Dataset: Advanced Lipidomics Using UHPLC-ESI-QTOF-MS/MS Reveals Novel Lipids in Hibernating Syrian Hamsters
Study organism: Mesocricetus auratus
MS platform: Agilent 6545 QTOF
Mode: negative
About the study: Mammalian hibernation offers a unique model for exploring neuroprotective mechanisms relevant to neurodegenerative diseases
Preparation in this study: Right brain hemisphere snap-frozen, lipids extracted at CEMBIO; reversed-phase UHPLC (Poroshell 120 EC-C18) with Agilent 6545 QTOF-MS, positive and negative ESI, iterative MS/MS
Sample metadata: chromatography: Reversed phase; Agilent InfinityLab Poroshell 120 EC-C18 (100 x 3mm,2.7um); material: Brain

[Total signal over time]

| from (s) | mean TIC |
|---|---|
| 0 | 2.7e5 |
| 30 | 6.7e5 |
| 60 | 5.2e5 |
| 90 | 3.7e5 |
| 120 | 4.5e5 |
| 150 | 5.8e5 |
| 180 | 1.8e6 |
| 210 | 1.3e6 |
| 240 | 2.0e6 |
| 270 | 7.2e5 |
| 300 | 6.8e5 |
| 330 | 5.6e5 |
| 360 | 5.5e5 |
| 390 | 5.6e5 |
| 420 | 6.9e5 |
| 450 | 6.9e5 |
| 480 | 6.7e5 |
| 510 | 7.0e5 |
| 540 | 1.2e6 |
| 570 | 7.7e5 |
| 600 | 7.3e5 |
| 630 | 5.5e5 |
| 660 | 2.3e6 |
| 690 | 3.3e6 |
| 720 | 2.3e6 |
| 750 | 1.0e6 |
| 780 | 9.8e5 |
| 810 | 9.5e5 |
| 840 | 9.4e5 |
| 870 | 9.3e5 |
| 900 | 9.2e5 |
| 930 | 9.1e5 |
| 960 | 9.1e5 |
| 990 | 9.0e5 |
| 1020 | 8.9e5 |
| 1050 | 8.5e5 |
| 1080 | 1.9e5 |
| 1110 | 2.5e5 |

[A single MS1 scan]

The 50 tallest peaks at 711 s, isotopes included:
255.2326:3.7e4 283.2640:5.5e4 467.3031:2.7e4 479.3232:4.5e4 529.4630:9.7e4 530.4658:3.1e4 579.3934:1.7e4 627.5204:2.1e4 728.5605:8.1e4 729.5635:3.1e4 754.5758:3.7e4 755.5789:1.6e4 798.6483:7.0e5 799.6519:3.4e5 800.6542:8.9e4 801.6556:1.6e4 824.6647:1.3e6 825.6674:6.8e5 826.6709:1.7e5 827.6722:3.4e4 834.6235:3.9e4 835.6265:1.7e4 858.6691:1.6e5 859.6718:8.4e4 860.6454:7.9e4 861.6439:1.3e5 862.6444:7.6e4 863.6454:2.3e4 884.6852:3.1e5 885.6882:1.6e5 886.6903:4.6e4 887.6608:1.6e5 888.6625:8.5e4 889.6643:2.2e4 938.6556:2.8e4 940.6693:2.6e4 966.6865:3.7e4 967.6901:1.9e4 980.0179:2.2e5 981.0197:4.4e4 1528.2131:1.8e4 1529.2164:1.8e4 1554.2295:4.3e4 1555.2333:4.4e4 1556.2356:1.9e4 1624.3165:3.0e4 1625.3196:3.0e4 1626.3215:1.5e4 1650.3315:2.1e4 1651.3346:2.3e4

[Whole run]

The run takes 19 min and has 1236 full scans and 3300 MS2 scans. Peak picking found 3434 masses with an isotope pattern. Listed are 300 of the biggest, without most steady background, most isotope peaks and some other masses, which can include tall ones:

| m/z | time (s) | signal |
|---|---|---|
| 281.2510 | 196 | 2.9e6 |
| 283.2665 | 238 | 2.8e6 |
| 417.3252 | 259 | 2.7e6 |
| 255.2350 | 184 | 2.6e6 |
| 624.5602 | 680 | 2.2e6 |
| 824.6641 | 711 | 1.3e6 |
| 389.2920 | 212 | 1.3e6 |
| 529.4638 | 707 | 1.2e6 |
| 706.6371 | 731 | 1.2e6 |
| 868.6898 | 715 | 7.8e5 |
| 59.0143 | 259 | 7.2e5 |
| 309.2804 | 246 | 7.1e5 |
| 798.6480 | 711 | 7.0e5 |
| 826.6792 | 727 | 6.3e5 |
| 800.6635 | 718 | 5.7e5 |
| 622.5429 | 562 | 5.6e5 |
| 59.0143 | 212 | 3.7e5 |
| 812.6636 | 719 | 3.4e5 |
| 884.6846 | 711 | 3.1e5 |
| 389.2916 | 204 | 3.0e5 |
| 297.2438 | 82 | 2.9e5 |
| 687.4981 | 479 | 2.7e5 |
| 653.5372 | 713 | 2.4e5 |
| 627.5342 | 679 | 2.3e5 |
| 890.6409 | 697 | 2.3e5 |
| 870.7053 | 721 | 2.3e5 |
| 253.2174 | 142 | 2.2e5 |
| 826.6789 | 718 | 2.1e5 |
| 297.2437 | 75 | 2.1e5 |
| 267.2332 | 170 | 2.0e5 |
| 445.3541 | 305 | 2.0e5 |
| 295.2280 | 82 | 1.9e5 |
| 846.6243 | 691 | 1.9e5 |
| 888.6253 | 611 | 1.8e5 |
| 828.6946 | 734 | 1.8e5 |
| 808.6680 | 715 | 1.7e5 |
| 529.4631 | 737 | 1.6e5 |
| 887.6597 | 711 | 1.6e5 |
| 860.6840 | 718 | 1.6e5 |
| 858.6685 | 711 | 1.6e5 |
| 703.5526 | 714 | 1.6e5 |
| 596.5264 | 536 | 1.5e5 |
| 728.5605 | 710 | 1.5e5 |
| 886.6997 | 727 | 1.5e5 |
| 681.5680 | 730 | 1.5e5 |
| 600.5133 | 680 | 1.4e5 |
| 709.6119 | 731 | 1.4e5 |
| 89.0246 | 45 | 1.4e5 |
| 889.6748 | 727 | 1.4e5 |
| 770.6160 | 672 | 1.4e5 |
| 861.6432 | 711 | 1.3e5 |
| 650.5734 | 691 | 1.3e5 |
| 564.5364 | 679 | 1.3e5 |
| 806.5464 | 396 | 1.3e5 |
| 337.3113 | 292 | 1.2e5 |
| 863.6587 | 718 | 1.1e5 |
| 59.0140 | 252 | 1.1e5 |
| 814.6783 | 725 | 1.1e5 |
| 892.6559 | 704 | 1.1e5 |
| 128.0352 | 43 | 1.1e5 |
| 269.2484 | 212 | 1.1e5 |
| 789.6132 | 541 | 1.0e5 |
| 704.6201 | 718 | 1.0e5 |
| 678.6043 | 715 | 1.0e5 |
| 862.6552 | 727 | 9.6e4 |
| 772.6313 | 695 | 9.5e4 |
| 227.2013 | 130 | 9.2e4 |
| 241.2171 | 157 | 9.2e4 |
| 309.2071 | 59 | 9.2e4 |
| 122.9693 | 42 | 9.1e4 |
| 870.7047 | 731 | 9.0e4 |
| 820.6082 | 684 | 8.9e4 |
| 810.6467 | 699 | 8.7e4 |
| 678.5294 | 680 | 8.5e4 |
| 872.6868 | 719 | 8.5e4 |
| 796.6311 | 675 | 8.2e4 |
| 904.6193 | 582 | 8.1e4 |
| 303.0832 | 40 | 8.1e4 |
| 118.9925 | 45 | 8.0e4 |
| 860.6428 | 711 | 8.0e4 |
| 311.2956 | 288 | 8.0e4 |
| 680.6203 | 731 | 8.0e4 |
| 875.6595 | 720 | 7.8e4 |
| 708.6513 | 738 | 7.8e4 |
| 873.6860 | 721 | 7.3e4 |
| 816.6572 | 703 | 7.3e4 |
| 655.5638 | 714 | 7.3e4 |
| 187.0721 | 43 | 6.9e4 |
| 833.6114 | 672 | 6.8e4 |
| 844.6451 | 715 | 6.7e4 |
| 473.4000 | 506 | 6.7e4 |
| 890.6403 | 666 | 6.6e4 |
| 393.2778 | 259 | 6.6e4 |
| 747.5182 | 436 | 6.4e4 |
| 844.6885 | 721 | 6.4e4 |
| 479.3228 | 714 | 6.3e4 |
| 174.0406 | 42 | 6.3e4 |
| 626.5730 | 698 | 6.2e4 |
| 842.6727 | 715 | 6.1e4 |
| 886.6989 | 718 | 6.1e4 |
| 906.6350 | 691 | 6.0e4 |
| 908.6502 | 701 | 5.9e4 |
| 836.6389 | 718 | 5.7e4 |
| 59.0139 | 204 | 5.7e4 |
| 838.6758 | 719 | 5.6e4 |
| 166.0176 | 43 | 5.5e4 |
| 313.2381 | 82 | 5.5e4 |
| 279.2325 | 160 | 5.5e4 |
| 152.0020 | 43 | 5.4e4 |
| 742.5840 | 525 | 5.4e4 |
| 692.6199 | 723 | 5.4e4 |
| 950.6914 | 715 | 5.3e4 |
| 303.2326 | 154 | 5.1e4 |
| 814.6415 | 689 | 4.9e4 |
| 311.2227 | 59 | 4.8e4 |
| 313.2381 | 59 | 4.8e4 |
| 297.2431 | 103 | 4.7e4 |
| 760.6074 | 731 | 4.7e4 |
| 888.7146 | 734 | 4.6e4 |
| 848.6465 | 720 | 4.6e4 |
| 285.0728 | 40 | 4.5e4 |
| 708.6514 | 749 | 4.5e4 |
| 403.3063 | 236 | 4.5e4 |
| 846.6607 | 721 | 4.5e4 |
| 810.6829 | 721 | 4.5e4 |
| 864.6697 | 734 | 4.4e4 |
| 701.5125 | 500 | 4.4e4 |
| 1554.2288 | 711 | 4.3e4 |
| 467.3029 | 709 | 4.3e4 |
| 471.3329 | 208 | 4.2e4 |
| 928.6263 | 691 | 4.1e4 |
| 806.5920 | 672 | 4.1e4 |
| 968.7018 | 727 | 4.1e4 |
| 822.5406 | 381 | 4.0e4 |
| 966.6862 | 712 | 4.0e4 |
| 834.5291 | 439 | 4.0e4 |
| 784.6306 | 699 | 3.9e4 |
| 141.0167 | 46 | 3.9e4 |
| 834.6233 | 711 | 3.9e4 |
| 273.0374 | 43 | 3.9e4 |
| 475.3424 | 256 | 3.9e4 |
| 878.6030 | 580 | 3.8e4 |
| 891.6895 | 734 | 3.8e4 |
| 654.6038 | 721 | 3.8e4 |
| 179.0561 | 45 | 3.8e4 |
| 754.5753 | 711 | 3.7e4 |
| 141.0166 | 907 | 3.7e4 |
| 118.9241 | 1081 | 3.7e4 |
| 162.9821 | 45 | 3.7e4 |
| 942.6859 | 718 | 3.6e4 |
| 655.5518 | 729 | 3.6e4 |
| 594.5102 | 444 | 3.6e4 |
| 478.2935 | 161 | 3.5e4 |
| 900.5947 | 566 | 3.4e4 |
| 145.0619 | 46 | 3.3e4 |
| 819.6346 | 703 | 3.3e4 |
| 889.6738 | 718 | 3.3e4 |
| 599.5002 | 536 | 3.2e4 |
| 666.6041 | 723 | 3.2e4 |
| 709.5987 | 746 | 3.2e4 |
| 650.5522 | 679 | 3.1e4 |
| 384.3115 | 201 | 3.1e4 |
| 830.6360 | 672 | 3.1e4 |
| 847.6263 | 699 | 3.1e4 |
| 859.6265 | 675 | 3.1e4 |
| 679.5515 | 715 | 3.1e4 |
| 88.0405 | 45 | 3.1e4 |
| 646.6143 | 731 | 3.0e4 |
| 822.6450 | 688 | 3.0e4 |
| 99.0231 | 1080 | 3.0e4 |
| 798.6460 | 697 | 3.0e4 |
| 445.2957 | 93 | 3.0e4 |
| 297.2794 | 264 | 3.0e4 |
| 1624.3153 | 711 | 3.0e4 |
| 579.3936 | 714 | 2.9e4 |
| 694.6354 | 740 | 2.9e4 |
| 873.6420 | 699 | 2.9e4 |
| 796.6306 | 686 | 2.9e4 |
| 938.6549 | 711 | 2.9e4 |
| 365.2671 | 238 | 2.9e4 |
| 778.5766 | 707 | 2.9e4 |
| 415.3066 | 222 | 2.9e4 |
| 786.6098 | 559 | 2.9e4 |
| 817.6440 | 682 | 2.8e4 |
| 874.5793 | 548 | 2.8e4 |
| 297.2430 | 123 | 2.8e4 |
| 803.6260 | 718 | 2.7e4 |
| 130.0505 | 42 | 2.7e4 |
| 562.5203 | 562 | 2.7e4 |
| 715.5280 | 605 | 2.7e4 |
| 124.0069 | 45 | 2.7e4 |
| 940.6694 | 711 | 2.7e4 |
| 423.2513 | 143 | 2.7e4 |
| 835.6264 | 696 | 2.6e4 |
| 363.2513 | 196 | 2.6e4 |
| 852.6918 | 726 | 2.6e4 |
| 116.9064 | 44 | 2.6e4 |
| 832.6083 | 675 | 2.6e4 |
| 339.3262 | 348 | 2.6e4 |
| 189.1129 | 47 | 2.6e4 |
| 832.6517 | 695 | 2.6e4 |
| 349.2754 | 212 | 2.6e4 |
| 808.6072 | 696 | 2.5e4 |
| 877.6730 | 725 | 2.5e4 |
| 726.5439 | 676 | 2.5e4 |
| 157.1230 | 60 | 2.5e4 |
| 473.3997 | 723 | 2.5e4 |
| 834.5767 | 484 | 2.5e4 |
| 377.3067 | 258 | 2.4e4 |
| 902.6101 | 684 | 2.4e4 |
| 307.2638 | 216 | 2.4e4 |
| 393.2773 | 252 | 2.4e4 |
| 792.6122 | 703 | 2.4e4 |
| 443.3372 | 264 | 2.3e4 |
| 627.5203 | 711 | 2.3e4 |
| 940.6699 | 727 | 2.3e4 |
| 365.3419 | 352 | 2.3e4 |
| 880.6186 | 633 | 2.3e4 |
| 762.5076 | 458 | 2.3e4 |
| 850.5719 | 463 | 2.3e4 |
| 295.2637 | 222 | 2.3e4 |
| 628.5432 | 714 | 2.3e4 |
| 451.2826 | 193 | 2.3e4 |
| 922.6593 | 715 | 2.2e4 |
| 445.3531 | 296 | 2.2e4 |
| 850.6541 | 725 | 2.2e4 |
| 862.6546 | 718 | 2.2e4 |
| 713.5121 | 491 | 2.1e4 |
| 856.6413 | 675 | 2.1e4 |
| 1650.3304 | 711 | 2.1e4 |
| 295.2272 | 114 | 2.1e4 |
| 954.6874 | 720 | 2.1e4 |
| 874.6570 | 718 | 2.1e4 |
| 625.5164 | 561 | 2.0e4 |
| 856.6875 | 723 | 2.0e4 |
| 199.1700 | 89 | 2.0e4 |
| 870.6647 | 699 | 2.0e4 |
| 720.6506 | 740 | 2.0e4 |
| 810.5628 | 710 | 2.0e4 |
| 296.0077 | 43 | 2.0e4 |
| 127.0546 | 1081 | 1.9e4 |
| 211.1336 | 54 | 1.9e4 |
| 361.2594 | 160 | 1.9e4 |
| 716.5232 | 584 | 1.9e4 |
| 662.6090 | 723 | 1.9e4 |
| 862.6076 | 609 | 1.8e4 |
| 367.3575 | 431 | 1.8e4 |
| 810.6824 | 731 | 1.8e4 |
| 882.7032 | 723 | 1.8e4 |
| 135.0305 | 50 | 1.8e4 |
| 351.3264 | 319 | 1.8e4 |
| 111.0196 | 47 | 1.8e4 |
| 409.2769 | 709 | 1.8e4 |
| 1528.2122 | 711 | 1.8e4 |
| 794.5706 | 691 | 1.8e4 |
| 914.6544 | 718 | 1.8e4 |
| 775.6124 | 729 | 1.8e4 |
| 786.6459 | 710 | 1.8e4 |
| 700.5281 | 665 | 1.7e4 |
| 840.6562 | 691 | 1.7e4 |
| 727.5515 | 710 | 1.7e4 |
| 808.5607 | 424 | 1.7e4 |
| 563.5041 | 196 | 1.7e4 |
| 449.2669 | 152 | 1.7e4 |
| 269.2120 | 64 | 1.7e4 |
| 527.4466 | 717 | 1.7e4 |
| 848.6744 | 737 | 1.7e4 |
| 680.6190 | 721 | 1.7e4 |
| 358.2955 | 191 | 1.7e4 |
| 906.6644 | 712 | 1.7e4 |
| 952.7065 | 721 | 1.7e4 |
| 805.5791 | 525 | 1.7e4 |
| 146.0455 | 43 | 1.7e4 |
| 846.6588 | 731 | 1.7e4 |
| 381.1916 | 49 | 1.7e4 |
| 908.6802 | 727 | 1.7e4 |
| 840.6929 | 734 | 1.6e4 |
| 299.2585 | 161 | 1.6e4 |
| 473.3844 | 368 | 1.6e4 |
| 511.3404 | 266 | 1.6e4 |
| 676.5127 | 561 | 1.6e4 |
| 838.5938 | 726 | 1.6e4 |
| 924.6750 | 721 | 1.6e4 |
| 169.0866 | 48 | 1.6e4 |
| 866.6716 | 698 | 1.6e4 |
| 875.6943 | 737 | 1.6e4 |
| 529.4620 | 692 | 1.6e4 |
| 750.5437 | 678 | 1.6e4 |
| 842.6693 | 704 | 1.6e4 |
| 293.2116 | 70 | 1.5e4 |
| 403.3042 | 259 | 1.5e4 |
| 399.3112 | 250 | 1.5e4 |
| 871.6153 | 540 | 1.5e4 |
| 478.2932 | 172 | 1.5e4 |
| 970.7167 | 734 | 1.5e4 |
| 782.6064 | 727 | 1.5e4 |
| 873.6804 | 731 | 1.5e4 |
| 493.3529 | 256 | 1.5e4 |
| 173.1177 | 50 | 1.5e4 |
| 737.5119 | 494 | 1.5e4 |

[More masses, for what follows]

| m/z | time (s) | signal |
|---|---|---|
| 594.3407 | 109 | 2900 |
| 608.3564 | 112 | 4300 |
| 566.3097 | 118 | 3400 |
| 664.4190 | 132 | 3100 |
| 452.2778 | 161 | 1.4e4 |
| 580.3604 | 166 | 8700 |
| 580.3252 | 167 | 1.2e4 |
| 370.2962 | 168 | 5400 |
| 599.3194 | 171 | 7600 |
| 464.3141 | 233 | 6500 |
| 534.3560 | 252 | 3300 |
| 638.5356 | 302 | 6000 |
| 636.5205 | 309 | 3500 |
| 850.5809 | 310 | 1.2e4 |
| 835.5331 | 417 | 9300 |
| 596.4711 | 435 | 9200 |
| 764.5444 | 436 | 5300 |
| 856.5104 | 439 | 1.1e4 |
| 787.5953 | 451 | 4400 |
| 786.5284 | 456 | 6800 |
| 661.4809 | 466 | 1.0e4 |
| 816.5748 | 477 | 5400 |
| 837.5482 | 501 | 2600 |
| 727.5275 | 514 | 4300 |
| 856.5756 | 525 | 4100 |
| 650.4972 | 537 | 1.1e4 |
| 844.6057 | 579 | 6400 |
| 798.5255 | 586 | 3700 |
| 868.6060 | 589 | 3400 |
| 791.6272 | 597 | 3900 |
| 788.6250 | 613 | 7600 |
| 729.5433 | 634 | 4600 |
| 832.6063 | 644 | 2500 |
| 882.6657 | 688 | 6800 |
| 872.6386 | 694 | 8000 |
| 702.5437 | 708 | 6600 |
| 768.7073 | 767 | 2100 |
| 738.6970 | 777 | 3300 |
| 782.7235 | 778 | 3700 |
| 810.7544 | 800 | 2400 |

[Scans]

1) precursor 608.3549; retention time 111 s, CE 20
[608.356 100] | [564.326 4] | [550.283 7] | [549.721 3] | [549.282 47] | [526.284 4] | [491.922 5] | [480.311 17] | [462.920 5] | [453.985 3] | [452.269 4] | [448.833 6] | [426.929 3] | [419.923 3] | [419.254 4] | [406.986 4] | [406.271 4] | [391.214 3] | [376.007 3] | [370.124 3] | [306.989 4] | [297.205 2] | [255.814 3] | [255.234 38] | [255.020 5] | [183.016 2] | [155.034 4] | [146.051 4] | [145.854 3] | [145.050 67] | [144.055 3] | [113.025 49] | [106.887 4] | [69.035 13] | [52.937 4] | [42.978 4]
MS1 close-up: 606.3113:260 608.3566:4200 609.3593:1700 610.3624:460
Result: Likely the lipid PC 21:1;O2 (C29H56NO10P, [M-H]-).
Assigned peaks: 69.035 C4H5O- | 113.025 C5H5O3- | 145.050 C6H9O4- | 155.034 C7H7O4- | 406.271 C20H41NO5P- | 419.254 C21H40O6P- | 549.282 C26H46O10P- | 608.356 C29H55NO10P- precursor

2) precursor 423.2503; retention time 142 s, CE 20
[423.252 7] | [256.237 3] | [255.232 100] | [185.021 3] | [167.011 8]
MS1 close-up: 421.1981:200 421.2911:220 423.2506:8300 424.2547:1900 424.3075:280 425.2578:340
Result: Tentatively CCCCCCCCCCCCCCCC(=O)OCC(O)COP(=O)(O)OC or a related isomer (C20H41O7P, [M-H]-). Class: Glycerophospholipids.
Assigned peaks: 167.011 C4H8O5P- | 255.232 C16H31O2- | 423.252 C20H40O7P- precursor

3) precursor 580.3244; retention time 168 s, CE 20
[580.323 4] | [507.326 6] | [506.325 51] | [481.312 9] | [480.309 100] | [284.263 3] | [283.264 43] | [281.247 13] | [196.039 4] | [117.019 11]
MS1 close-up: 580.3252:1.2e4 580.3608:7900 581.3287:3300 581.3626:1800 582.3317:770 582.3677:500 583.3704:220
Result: A weak lead: PE 22:1;O2, C27H52NO10P, [M-H]-.
Assigned peaks: 117.019 C4H5O4- | 283.264 C18H35O2- | 480.309 C23H47NO7P- | 506.325 C25H49NO7P- | 580.323 C27H51NO10P- precursor

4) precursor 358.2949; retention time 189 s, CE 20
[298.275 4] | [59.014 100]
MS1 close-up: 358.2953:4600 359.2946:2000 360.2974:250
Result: Likely Palmitoylethanolamide, CCCCCCCCCCCCCCCC(=O)NCCO or a close isomer (C18H37NO2, [M+CH3COO]-). Another ion of the same compound would help confirm this.
Assigned peaks: 59.014 C2H3O2- | 298.275 C18H36NO2-

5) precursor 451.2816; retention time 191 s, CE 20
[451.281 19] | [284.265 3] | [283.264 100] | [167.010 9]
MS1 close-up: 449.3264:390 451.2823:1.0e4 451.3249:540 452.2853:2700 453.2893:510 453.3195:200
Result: Likely CCCCCCCCCCCCCCCCCC(=O)OCC(O)COP(=O)(O)OC or a close isomer (C22H45O7P, [M-H]-). Class: Glycerophospholipids.
Assigned peaks: 167.010 C4H8O5P- | 283.264 C18H35O2- | 451.281 C22H44O7P- precursor

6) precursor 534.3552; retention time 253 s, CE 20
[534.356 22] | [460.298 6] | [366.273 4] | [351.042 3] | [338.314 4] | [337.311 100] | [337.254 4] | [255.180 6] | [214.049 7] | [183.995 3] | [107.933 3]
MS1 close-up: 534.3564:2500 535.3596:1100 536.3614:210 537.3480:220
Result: LPE 22:1, C27H54NO7P, [M-H]-; lysophosphatidylethanolamine by its class-specific fragments.
Assigned peaks: 214.049 C5H13NO6P- | 337.254 C24H33O- | 337.311 C22H41O2- | 534.356 C27H53NO7P- precursor

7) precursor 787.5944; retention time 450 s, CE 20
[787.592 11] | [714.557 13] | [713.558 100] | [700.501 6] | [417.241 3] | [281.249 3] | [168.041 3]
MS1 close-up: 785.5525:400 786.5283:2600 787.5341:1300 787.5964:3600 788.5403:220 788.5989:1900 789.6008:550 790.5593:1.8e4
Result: [M+CH3COO]- of SM 36:2;O2, C41H81N2O6P.
Assigned peaks: 713.558 C40H78N2O6P- | 787.592 C43H84N2O8P- precursor

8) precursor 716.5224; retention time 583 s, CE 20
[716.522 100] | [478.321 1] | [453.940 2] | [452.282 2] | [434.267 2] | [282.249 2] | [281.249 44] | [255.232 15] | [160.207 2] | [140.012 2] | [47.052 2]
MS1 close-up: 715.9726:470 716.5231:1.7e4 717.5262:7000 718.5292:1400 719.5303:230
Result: PE 16:0_18:1, C39H76NO8P, [M-H]-; phosphatidylethanolamine by its class-specific fragments.
Assigned peaks: 140.012 C2H7NO4P- | 255.232 C16H31O2- | 281.249 C18H33O2- | 716.522 C39H75NO8P- precursor

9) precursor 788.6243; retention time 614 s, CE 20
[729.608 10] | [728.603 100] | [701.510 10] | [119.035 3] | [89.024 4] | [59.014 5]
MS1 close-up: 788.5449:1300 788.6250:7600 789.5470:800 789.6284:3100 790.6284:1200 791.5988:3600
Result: [M+CH3COO]- of HexCer 36:0;O2, C42H83NO8.
Assigned peaks: 59.014 C2H3O2- | 89.024 C3H5O3- | 728.603 C42H82NO8-

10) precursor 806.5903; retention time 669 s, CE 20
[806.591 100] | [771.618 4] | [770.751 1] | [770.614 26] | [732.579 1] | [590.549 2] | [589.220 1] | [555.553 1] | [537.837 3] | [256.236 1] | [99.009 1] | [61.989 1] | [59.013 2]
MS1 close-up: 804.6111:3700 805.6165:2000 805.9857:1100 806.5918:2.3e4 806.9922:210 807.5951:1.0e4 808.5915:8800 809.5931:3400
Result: [M+Cl]- of HexCer 38:1;O3, C44H85NO9. Another ion of the same compound would help confirm this.
Assigned peaks: 59.013 C2H3O2- | 99.009 C4H3O3- | 590.549 C38H72NO3- | 770.614 C44H84NO9- | 806.591 C44H85ClNO9- precursor

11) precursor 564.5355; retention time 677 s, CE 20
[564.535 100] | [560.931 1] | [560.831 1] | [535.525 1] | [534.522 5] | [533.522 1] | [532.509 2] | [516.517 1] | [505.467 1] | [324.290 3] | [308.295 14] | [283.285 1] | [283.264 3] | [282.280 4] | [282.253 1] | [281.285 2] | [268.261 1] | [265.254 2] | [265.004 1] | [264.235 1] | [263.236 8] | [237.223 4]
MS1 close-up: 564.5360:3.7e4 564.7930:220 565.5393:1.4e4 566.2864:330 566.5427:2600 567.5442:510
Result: [M-H]- of Cer 36:1;O2, C36H71NO3; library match, given at the level the spectrum supports. Belongs to ceramide.
Assigned peaks: 237.223 C16H29O- | 263.236 C18H31O- | 265.254 C18H33O- | 282.280 C18H36NO- | 283.264 C18H35O2- | 308.295 C20H38NO- | 324.290 C20H38NO2- | 532.509 C35H66NO2- | 534.522 C35H68NO2- | 564.535 C36H70NO3- precursor

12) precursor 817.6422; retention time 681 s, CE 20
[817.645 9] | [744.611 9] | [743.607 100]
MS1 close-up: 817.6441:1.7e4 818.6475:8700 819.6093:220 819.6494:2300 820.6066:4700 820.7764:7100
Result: [M+CH3COO]- of SM 38:1;O2, C43H87N2O6P.
Assigned peaks: 743.607 C42H84N2O6P- | 817.645 C45H90N2O8P- precursor

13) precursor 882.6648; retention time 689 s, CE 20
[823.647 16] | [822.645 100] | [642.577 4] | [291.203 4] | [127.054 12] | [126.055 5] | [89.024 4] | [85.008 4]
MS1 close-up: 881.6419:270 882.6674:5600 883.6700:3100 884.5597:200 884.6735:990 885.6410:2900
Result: [M+CH3COO]- of HexCer 42:3;O3, C48H89NO9.
Assigned peaks: 89.024 C3H5O3- | 126.055 C6H8NO2- | 127.054 C10H7- | 822.645 C48H88NO9-

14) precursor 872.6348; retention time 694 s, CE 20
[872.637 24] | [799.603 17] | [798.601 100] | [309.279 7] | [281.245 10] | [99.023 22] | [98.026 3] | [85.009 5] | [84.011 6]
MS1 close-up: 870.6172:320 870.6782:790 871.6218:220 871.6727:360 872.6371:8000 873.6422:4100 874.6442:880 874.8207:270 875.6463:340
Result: Likely the lipid PC 38:2 (C46H88NO8P, [M+CH3COO]-).
Assigned peaks: 309.279 C20H37O2- | 798.601 C45H85NO8P- | 872.637 C48H91NO10P- precursor

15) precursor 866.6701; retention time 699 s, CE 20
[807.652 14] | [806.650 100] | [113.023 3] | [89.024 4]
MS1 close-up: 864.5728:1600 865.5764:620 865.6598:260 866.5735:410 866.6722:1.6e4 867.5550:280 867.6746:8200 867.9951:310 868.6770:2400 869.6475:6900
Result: Likely the lipid HexCer 42:3;O2 (C48H89NO8, [M+CH3COO]-).
Assigned peaks: 89.024 C3H5O3- | 806.650 C48H88NO8-

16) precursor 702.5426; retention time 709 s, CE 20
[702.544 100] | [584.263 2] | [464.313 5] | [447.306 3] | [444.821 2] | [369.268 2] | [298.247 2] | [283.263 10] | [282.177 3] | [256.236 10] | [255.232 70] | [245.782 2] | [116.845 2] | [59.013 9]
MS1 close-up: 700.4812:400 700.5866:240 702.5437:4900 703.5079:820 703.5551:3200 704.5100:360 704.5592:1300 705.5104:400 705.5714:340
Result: A weak lead: PE O-34:1, C39H78NO7P, [M-H]-.
Assigned peaks: 59.013 C2H3O2- | 255.232 C16H31O2- | 283.263 C18H35O2- | 464.313 C23H47NO6P- | 702.544 C39H77NO7P- precursor

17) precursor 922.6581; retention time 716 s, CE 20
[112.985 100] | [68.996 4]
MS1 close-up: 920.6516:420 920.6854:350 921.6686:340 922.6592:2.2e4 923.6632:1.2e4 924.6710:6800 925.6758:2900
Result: Likely the lipid HexCer 42:2;O2 (C48H91NO8, [M+CF3COO]-). Another ion of the same compound would help confirm this.
Assigned peaks: 112.985 C2F3O2-

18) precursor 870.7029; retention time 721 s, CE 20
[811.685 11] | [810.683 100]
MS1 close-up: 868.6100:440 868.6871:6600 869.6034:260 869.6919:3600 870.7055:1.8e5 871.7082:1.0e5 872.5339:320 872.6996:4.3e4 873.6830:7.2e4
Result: Likely the lipid HexCer 42:1;O2 (C48H93NO8, [M+CH3COO]-).
Assigned peaks: 810.683 C48H92NO8-

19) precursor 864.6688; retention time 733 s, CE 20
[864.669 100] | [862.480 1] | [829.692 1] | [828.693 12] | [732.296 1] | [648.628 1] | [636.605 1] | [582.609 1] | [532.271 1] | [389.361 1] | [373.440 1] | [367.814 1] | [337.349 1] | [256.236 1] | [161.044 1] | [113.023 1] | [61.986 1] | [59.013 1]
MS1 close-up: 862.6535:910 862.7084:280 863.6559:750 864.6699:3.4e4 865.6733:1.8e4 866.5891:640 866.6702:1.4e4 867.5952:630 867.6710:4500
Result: A weak lead: HexCer 42:0;O3, C48H95NO9, [M+Cl]-.
Assigned peaks: 59.013 C2H3O2- | 161.044 C6H9O5- | 648.628 C42H82NO3- | 828.693 C48H94NO9- | 864.669 C48H95ClNO9- precursor

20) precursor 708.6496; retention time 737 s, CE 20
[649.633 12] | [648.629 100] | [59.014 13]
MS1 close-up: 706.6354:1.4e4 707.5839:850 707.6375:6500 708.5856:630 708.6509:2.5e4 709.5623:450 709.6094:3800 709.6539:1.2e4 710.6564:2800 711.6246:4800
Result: Likely the lipid Cer 42:1;O2 (C42H83NO3, [M+CH3COO]-).
Assigned peaks: 59.014 C2H3O2- | 648.629 C42H82NO3-

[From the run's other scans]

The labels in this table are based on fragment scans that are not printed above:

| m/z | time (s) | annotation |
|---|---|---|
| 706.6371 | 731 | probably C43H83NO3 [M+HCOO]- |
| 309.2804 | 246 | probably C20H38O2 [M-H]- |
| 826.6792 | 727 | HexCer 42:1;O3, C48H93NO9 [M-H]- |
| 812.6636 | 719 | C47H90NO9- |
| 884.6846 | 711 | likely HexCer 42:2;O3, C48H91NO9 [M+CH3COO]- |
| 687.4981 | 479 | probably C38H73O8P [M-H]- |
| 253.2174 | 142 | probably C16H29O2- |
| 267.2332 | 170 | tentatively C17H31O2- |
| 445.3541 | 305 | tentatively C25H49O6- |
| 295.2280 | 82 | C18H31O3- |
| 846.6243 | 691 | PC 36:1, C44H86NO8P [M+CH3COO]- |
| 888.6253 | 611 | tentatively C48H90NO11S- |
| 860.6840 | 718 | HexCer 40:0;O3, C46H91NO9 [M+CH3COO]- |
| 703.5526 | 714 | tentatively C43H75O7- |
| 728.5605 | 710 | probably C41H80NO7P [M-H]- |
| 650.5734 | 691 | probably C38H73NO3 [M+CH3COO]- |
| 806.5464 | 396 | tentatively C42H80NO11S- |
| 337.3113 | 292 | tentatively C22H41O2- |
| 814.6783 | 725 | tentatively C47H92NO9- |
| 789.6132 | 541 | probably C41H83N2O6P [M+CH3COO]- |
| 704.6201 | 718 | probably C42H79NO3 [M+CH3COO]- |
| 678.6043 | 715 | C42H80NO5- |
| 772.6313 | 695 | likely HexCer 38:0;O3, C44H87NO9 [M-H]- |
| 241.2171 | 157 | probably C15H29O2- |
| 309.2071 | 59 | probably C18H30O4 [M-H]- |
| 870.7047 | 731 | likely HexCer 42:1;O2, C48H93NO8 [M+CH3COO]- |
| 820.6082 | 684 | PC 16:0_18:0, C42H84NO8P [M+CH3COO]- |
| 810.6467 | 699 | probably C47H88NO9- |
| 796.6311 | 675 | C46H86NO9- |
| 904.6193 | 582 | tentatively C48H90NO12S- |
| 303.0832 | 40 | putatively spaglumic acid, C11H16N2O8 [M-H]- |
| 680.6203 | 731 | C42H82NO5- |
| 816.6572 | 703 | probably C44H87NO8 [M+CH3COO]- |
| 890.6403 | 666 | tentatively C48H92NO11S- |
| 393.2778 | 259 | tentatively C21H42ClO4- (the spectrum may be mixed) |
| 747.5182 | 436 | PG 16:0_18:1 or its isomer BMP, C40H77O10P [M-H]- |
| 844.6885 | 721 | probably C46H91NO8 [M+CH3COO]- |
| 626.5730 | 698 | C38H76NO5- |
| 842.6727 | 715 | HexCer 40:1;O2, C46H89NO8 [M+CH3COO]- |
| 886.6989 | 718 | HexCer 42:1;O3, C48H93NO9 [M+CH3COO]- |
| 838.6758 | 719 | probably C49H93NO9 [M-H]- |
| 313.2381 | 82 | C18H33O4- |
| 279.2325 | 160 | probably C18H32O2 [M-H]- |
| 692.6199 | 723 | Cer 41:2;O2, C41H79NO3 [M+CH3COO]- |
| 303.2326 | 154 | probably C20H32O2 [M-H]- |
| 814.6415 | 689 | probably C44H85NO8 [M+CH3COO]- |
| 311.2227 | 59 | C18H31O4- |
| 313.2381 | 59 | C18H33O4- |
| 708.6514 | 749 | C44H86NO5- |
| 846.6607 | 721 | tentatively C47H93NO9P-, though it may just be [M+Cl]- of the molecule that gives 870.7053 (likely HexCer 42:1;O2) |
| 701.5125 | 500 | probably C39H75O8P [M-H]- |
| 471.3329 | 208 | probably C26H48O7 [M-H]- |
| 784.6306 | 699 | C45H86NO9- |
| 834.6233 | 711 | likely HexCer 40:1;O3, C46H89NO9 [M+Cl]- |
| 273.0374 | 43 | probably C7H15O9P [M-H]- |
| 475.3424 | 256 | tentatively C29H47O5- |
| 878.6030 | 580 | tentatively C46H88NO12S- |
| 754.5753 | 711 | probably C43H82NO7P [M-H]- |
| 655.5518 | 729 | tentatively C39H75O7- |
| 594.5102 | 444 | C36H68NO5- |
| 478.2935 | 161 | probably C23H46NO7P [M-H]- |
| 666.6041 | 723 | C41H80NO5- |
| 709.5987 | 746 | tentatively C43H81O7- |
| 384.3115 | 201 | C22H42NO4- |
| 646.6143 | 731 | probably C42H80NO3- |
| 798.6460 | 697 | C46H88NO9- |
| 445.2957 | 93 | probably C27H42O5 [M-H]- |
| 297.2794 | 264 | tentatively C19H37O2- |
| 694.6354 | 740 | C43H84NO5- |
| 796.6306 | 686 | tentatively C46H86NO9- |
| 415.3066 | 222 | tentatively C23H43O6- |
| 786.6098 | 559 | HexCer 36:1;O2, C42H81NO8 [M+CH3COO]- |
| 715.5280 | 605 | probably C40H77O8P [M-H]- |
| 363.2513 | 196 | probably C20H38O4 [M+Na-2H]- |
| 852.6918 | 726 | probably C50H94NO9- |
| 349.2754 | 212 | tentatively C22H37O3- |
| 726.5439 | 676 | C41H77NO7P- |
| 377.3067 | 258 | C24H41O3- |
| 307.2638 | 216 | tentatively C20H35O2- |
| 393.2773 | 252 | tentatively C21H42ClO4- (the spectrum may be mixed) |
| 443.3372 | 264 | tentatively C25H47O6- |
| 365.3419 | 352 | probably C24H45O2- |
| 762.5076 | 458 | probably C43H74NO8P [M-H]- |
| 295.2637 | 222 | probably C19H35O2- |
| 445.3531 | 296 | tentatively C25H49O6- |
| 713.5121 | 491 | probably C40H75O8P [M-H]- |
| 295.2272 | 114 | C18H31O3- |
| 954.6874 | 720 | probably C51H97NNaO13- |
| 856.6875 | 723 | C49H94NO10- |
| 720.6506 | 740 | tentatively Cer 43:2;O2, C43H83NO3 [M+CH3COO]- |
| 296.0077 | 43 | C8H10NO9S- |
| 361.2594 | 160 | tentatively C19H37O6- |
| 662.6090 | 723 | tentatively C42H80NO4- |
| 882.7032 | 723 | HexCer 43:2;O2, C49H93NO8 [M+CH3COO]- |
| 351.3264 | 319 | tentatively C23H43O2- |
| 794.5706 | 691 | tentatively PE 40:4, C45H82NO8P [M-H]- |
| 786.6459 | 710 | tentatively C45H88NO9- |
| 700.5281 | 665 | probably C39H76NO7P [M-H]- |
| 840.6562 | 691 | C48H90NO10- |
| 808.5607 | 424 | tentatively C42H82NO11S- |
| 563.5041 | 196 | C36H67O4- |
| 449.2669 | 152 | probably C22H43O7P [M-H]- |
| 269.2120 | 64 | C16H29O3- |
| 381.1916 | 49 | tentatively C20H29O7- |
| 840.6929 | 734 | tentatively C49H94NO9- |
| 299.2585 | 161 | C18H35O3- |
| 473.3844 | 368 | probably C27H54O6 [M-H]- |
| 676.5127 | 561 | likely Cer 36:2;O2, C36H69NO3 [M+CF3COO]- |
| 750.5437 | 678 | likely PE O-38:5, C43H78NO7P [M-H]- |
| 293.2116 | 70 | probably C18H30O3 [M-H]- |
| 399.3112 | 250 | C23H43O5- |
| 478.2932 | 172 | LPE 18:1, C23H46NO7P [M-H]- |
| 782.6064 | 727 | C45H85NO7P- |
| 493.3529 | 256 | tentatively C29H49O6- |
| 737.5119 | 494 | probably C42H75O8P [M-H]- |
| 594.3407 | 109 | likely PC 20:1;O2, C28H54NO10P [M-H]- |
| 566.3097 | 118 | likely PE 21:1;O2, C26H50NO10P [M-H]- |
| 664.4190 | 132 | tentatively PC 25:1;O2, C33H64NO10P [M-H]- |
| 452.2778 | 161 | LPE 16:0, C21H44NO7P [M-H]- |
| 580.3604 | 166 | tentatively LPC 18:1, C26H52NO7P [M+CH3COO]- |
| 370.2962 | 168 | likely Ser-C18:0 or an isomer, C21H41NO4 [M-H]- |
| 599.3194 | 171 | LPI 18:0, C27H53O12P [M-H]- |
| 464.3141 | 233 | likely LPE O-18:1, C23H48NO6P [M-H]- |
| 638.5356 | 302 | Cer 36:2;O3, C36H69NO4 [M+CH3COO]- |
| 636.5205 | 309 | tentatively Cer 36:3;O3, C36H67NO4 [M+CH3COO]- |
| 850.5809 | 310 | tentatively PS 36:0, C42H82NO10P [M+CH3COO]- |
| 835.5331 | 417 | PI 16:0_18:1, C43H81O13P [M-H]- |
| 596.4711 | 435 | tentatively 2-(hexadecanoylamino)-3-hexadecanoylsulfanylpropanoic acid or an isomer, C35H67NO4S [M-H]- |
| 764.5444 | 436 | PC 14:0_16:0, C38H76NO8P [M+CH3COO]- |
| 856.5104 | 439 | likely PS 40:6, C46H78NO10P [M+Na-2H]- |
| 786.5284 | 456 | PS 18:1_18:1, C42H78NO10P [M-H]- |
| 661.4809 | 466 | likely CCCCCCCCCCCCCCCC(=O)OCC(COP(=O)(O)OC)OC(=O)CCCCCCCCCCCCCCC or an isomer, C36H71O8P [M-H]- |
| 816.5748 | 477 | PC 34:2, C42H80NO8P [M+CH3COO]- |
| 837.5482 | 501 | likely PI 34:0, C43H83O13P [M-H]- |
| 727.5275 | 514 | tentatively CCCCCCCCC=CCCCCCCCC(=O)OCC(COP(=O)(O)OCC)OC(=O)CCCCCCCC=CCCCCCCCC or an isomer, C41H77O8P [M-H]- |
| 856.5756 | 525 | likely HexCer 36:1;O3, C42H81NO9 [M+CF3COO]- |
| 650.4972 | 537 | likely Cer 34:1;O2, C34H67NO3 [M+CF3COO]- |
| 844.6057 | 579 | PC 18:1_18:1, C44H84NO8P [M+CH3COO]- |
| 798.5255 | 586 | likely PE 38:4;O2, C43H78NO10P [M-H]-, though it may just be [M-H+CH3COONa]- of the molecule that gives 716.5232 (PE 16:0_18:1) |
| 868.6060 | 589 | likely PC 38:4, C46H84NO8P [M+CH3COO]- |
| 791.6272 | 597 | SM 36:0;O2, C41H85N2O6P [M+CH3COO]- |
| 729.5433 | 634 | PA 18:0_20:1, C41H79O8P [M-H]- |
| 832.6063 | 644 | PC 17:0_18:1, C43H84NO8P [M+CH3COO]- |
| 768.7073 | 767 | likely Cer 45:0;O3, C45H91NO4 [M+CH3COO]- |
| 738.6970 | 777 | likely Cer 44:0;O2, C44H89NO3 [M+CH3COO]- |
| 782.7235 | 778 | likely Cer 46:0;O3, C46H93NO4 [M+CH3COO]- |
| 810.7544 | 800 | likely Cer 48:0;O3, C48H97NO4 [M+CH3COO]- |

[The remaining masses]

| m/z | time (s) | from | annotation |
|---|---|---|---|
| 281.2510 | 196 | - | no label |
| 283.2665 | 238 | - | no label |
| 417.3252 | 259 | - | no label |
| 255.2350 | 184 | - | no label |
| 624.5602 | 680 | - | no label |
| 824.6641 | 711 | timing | probably [M-H]- of the molecule that gives 884.6846 (likely HexCer 42:2;O3) |
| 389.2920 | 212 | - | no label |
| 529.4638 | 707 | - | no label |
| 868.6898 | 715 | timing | probably [M+CH3COO]- of the molecule that gives 922.6593 (likely HexCer 42:2;O2) |
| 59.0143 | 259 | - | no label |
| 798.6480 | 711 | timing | probably [M-H]- of the molecule that gives 834.6233 (likely HexCer 40:1;O3) |
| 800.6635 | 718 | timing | probably [M-H]- of the molecule that gives 860.6840 (HexCer 40:0;O3) |
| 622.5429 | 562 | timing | probably [M+CH3COO]- of the molecule that gives 676.5127 (likely Cer 36:2;O2) |
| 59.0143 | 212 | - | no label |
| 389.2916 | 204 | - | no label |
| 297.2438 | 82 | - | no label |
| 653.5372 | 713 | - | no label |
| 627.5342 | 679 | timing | probably [M+NO3]- of the molecule that gives 564.5364 (putatively Cer 36:1;O2) |
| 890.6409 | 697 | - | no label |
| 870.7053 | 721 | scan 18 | likely HexCer 42:1;O2, C48H93NO8 [M+CH3COO]- |
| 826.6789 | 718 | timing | probably [M-H]- of the molecule that gives 886.6989 (HexCer 42:1;O3) |
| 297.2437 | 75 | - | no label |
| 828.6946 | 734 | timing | probably [M-H]- of the molecule that gives 864.6697 (tentatively HexCer 42:0;O3) |
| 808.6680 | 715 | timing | probably [M-H]- of the molecule that gives 922.6593 (likely HexCer 42:2;O2) |
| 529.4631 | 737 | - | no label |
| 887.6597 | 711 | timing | probably [M+NO3]- of the molecule that gives 884.6846 (likely HexCer 42:2;O3) |
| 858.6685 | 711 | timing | probably [M+CH3COO]- of the molecule that gives 834.6233 (likely HexCer 40:1;O3) |
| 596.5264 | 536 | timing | probably [M+CH3COO]- of the molecule that gives 650.4972 (likely Cer 34:1;O2) |
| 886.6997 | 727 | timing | probably [M+CH3COO]- of the molecule that gives 826.6792 (HexCer 42:1;O3) |
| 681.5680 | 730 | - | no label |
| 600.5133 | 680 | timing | probably [M+Cl]- of the molecule that gives 564.5364 (putatively Cer 36:1;O2) |
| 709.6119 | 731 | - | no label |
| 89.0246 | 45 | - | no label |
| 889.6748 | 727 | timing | probably [M+NO3]- of the molecule that gives 826.6792 (HexCer 42:1;O3) |
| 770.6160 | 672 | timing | probably [M-H]- of the molecule that gives 806.5920 (likely HexCer 38:1;O3) |
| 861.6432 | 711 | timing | probably [M+NO3]- of the molecule that gives 834.6233 (likely HexCer 40:1;O3) |
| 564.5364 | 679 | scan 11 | putatively Cer 36:1;O2, C36H71NO3 [M-H]- |
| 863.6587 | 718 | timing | probably [M+NO3]- of the molecule that gives 860.6840 (HexCer 40:0;O3) |
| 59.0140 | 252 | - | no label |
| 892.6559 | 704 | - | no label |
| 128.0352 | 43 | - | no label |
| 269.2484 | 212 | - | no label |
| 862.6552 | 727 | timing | probably [M+Cl]- of the molecule that gives 826.6792 (HexCer 42:1;O3) |
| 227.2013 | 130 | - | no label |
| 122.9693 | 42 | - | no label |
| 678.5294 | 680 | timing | probably [M+CF3COO]- of the molecule that gives 564.5364 (putatively Cer 36:1;O2) |
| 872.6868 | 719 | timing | probably [M+CH3COO]- of the molecule that gives 812.6636 (C47H91NO9) |
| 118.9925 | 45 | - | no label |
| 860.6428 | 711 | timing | probably [M+Cl]- of the molecule that gives 884.6846 (likely HexCer 42:2;O3) |
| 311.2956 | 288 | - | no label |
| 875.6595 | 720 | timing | probably [M+NO3]- of the molecule that gives 812.6636 (C47H91NO9) |
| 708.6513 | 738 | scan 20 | likely Cer 42:1;O2, C42H83NO3 [M+CH3COO]- |
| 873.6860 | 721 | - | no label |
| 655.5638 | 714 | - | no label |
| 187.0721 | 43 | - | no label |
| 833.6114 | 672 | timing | probably [M+NO3]- of the molecule that gives 806.5920 (likely HexCer 38:1;O3) |
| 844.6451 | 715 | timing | probably [M+Cl]- of the molecule that gives 922.6593 (likely HexCer 42:2;O2) |
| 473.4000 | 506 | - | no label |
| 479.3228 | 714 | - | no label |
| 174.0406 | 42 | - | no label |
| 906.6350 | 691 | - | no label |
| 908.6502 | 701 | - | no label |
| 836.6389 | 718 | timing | probably [M+Cl]- of the molecule that gives 860.6840 (HexCer 40:0;O3) |
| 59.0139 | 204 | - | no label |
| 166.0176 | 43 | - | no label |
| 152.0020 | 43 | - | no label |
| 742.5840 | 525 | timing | probably [M-H]- of the molecule that gives 856.5756 (likely HexCer 36:1;O3) |
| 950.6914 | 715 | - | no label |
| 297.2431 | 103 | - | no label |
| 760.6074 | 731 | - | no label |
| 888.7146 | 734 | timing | probably [M+CH3COO]- of the molecule that gives 864.6697 (tentatively HexCer 42:0;O3) |
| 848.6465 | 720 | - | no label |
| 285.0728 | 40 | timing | probably [M-H-H2O]- of the molecule that gives 303.0832 (putatively spaglumic acid) |
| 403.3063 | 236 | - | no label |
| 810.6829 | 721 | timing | probably [M-H]- of the molecule that gives 870.7053 (likely HexCer 42:1;O2) |
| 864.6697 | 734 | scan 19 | tentatively HexCer 42:0;O3, C48H95NO9 [M+Cl]- |
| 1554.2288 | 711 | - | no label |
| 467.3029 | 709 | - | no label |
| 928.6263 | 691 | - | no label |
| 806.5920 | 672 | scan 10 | likely HexCer 38:1;O3, C44H85NO9 [M+Cl]- |
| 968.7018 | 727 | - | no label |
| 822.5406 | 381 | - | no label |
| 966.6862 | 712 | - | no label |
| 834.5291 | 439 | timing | probably [M-H]- of the molecule that gives 856.5104 (likely PS 40:6) |
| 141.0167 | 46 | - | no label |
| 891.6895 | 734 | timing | probably [M+NO3]- of the molecule that gives 864.6697 (tentatively HexCer 42:0;O3) |
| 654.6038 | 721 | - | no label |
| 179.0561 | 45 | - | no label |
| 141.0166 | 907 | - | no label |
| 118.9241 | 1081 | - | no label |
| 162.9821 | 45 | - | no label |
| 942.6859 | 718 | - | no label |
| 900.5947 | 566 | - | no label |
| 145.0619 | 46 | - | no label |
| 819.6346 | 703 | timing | probably [M+NO3]- of the molecule that gives 816.6572 (C44H87NO8) |
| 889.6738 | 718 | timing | probably [M+NO3]- of the molecule that gives 886.6989 (HexCer 42:1;O3) |
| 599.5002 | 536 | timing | probably [M+NO3]- of the molecule that gives 650.4972 (likely Cer 34:1;O2) |
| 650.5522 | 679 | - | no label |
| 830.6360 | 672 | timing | probably [M+CH3COO]- of the molecule that gives 806.5920 (likely HexCer 38:1;O3) |
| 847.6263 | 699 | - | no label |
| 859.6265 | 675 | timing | probably [M+NO3]- of the molecule that gives 796.6311 (C46H87NO9) |
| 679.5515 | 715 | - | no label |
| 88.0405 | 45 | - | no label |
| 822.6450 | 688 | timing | probably [M-H]- of the molecule that gives 882.6657 (HexCer 42:3;O3) |
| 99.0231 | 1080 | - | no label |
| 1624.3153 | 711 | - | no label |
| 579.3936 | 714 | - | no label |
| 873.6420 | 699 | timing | probably [M+NO3]- of the molecule that gives 810.6467 (C47H89NO9) |
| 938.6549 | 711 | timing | probably [M+CF3COO]- of the molecule that gives 884.6846 (likely HexCer 42:2;O3) |
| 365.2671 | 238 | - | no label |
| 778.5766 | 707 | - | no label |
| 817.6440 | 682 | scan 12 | SM 38:1;O2, C43H87N2O6P [M+CH3COO]- |
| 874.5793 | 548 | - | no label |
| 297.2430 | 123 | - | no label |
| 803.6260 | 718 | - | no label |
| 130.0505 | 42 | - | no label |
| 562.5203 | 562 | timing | probably [M-H]- of the molecule that gives 676.5127 (likely Cer 36:2;O2) |
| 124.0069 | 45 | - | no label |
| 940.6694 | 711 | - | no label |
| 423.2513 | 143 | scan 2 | tentatively CCCCCCCCCCCCCCCC(=O)OCC(O)COP(=O)(O)OC or an isomer, C20H41O7P [M-H]- |
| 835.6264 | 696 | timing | probably [M+NO3]- of the molecule that gives 772.6313 (likely HexCer 38:0;O3) |
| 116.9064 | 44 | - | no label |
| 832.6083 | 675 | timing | probably [M+Cl]- of the molecule that gives 796.6311 (C46H87NO9) |
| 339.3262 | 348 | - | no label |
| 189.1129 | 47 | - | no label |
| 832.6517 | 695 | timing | probably [M+CH3COO]- of the molecule that gives 772.6313 (likely HexCer 38:0;O3) |
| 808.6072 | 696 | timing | probably [M+Cl]- of the molecule that gives 772.6313 (likely HexCer 38:0;O3) |
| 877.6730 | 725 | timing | probably [M+NO3]- of the molecule that gives 814.6783 (tentatively C47H93NO9) |
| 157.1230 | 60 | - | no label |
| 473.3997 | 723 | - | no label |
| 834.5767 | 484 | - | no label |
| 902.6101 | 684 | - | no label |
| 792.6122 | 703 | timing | probably [M+Cl]- of the molecule that gives 816.6572 (C44H87NO8) |
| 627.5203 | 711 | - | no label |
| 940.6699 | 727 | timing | probably [M+CF3COO]- of the molecule that gives 826.6792 (HexCer 42:1;O3) |
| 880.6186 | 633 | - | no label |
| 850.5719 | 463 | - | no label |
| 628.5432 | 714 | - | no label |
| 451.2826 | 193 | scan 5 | likely CCCCCCCCCCCCCCCCCC(=O)OCC(O)COP(=O)(O)OC or an isomer, C22H45O7P [M-H]- |
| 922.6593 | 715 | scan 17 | likely HexCer 42:2;O2, C48H91NO8 [M+CF3COO]- |
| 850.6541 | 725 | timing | probably [M+Cl]- of the molecule that gives 814.6783 (tentatively C47H93NO9) |
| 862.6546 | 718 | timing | probably [M+Cl]- of the molecule that gives 886.6989 (HexCer 42:1;O3) |
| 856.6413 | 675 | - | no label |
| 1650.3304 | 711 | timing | probably [2M-H]- of the molecule that gives 884.6846 (likely HexCer 42:2;O3) |
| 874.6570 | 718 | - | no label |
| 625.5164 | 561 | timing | probably [M+NO3]- of the molecule that gives 676.5127 (likely Cer 36:2;O2) |
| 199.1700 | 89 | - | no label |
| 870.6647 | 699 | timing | probably [M+CH3COO]- of the molecule that gives 810.6467 (C47H89NO9) |
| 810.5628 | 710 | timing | probably [M-H+CH3COONa]- of the molecule that gives 728.5605 (C41H80NO7P) |
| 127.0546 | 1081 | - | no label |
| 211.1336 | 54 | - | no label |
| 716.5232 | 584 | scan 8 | PE 16:0_18:1, C39H76NO8P [M-H]- |
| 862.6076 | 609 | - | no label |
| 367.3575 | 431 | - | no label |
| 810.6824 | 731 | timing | probably [M-H]- of the molecule that gives 870.7047 (likely HexCer 42:1;O2) |
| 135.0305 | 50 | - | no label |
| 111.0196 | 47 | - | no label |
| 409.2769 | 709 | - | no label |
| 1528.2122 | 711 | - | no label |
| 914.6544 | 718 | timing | probably [M+CF3COO]- of the molecule that gives 860.6840 (HexCer 40:0;O3) |
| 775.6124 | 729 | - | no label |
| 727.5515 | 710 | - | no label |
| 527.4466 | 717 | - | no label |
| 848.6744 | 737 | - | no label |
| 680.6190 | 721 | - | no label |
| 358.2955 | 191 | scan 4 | likely Palmitoylethanolamide or an isomer, C18H37NO2 [M+CH3COO]- |
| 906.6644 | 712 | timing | probably [M-H+CH3COONa]- of the molecule that gives 884.6846 (likely HexCer 42:2;O3) |
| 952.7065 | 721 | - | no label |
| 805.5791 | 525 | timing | probably [M+NO3]- of the molecule that gives 856.5756 (likely HexCer 36:1;O3) |
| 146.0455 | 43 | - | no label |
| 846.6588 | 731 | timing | probably [M+Cl]- of the molecule that gives 870.7047 (likely HexCer 42:1;O2) |
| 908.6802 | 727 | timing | probably [M-H+CH3COONa]- of the molecule that gives 826.6792 (HexCer 42:1;O3) |
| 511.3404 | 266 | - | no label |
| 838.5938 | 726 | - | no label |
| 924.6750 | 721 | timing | probably [M+CF3COO]- of the molecule that gives 870.7053 (likely HexCer 42:1;O2) |
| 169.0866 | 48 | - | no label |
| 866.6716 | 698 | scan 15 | likely HexCer 42:3;O2, C48H89NO8 [M+CH3COO]- |
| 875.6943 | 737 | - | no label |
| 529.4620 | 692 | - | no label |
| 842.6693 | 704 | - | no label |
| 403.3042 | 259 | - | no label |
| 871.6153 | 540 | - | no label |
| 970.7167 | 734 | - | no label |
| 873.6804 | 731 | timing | probably [M+NO3]- of the molecule that gives 870.7047 (likely HexCer 42:1;O2) |
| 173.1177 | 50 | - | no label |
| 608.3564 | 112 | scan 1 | likely PC 21:1;O2, C29H56NO10P [M-H]- |
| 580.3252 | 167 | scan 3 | tentatively PE 22:1;O2, C27H52NO10P [M-H]- |
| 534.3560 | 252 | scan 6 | LPE 22:1, C27H54NO7P [M-H]- |
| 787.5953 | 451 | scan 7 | SM 36:2;O2, C41H81N2O6P [M+CH3COO]- |
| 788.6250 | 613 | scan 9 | HexCer 36:0;O2, C42H83NO8 [M+CH3COO]- |
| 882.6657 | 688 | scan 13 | HexCer 42:3;O3, C48H89NO9 [M+CH3COO]- |
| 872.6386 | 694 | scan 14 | likely PC 38:2, C46H88NO8P [M+CH3COO]- |
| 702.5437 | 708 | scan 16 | tentatively PE O-34:1, C39H78NO7P [M-H]- |

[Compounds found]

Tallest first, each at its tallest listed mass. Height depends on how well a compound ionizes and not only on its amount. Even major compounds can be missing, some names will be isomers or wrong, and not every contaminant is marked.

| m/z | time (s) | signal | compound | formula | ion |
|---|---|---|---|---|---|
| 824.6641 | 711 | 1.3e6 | likely HexCer 42:2;O3 | C48H91NO9 | probably [M-H]- |
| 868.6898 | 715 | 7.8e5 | likely HexCer 42:2;O2 | C48H91NO8 | probably [M+CH3COO]- |
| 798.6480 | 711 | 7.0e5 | likely HexCer 40:1;O3 | C46H89NO9 | probably [M-H]- |
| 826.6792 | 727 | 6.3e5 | HexCer 42:1;O3 | C48H93NO9 | [M-H]- |
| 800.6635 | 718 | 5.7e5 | HexCer 40:0;O3 | C46H91NO9 | probably [M-H]- |
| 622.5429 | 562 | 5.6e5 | likely Cer 36:2;O2 | C36H69NO3 | probably [M+CH3COO]- |
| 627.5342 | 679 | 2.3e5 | putatively Cer 36:1;O2 | C36H71NO3 | probably [M+NO3]- |
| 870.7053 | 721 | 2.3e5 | likely HexCer 42:1;O2 | C48H93NO8 | [M+CH3COO]- |
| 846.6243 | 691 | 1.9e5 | PC 36:1 | C44H86NO8P | [M+CH3COO]- |
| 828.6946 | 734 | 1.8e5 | tentatively HexCer 42:0;O3 | C48H95NO9 | probably [M-H]- |
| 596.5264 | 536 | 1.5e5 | likely Cer 34:1;O2 | C34H67NO3 | probably [M+CH3COO]- |
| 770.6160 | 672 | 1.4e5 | likely HexCer 38:1;O3 | C44H85NO9 | probably [M-H]- |
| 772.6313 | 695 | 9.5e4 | likely HexCer 38:0;O3 | C44H87NO9 | [M-H]- |
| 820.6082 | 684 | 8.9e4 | PC 16:0_18:0 | C42H84NO8P | [M+CH3COO]- |
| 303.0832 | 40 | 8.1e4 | putatively spaglumic acid | C11H16N2O8 | [M-H]- |
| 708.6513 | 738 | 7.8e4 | likely Cer 42:1;O2 | C42H83NO3 | [M+CH3COO]- |
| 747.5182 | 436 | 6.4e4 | PG 16:0_18:1 or its isomer BMP | C40H77O10P | [M-H]- |
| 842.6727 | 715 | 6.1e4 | HexCer 40:1;O2 | C46H89NO8 | [M+CH3COO]- |
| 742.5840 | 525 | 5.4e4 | likely HexCer 36:1;O3 | C42H81NO9 | probably [M-H]- |
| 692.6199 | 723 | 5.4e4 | Cer 41:2;O2 | C41H79NO3 | [M+CH3COO]- |
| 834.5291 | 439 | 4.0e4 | likely PS 40:6 | C46H78NO10P | probably [M-H]- |
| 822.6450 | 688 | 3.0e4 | HexCer 42:3;O3 | C48H89NO9 | probably [M-H]- |
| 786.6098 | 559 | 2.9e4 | HexCer 36:1;O2 | C42H81NO8 | [M+CH3COO]- |
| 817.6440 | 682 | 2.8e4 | SM 38:1;O2 | C43H87N2O6P | [M+CH3COO]- |
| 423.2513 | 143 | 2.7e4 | tentatively CCCCCCCCCCCCCCCC(=O)OCC(O)COP(=O)(O)OC or an isomer | C20H41O7P | [M-H]- |
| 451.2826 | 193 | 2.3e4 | likely CCCCCCCCCCCCCCCCCC(=O)OCC(O)COP(=O)(O)OC or an isomer | C22H45O7P | [M-H]- |
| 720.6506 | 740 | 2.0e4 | tentatively Cer 43:2;O2 | C43H83NO3 | [M+CH3COO]- |
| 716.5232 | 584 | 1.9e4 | PE 16:0_18:1 | C39H76NO8P | [M-H]- |
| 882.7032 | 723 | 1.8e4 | HexCer 43:2;O2 | C49H93NO8 | [M+CH3COO]- |
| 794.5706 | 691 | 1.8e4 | tentatively PE 40:4 | C45H82NO8P | [M-H]- |
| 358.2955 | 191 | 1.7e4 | likely Palmitoylethanolamide or an isomer | C18H37NO2 | [M+CH3COO]- |
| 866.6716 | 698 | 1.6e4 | likely HexCer 42:3;O2 | C48H89NO8 | [M+CH3COO]- |
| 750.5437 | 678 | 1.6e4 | likely PE O-38:5 | C43H78NO7P | [M-H]- |
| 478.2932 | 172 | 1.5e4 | LPE 18:1 | C23H46NO7P | [M-H]- |
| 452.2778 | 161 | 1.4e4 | LPE 16:0 | C21H44NO7P | [M-H]- |
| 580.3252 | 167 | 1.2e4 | tentatively PE 22:1;O2 | C27H52NO10P | [M-H]- |
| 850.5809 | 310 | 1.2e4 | tentatively PS 36:0 | C42H82NO10P | [M+CH3COO]- |
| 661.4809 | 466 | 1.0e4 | likely CCCCCCCCCCCCCCCC(=O)OCC(COP(=O)(O)OC)OC(=O)CCCCCCCCCCCCCCC or an isomer | C36H71O8P | [M-H]- |
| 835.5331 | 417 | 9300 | PI 16:0_18:1 | C43H81O13P | [M-H]- |
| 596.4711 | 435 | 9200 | tentatively 2-(hexadecanoylamino)-3-hexadecanoylsulfanylpropanoic acid or an isomer | C35H67NO4S | [M-H]- |
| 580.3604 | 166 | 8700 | tentatively LPC 18:1 | C26H52NO7P | [M+CH3COO]- |
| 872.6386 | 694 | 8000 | likely PC 38:2 | C46H88NO8P | [M+CH3COO]- |
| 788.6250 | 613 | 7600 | HexCer 36:0;O2 | C42H83NO8 | [M+CH3COO]- |
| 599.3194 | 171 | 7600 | LPI 18:0 | C27H53O12P | [M-H]- |
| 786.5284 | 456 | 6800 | PS 18:1_18:1 | C42H78NO10P | [M-H]- |
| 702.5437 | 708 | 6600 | tentatively PE O-34:1 | C39H78NO7P | [M-H]- |
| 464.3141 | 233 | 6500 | likely LPE O-18:1 | C23H48NO6P | [M-H]- |
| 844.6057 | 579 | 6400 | PC 18:1_18:1 | C44H84NO8P | [M+CH3COO]- |
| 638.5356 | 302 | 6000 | Cer 36:2;O3 | C36H69NO4 | [M+CH3COO]- |
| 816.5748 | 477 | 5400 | PC 34:2 | C42H80NO8P | [M+CH3COO]- |
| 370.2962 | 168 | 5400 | likely Ser-C18:0 or an isomer | C21H41NO4 | [M-H]- |
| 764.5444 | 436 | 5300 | PC 14:0_16:0 | C38H76NO8P | [M+CH3COO]- |
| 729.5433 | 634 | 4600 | PA 18:0_20:1 | C41H79O8P | [M-H]- |
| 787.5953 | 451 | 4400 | SM 36:2;O2 | C41H81N2O6P | [M+CH3COO]- |
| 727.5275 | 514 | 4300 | tentatively CCCCCCCCC=CCCCCCCCC(=O)OCC(COP(=O)(O)OCC)OC(=O)CCCCCCCC=CCCCCCCCC or an isomer | C41H77O8P | [M-H]- |
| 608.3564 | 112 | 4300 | likely PC 21:1;O2 | C29H56NO10P | [M-H]- |
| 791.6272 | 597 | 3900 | SM 36:0;O2 | C41H85N2O6P | [M+CH3COO]- |
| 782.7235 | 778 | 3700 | likely Cer 46:0;O3 | C46H93NO4 | [M+CH3COO]- |
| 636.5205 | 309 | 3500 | tentatively Cer 36:3;O3 | C36H67NO4 | [M+CH3COO]- |
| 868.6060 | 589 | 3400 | likely PC 38:4 | C46H84NO8P | [M+CH3COO]- |
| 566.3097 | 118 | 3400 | likely PE 21:1;O2 | C26H50NO10P | [M-H]- |
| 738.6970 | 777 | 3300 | likely Cer 44:0;O2 | C44H89NO3 | [M+CH3COO]- |
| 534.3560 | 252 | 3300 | LPE 22:1 | C27H54NO7P | [M-H]- |
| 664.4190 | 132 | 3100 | tentatively PC 25:1;O2 | C33H64NO10P | [M-H]- |
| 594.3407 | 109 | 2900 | likely PC 20:1;O2 | C28H54NO10P | [M-H]- |
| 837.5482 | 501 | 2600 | likely PI 34:0 | C43H83O13P | [M-H]- |
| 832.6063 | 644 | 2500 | PC 17:0_18:1 | C43H84NO8P | [M+CH3COO]- |
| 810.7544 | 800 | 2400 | likely Cer 48:0;O3 | C48H97NO4 | [M+CH3COO]- |
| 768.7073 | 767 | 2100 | likely Cer 45:0;O3 | C45H91NO4 | [M+CH3COO]- |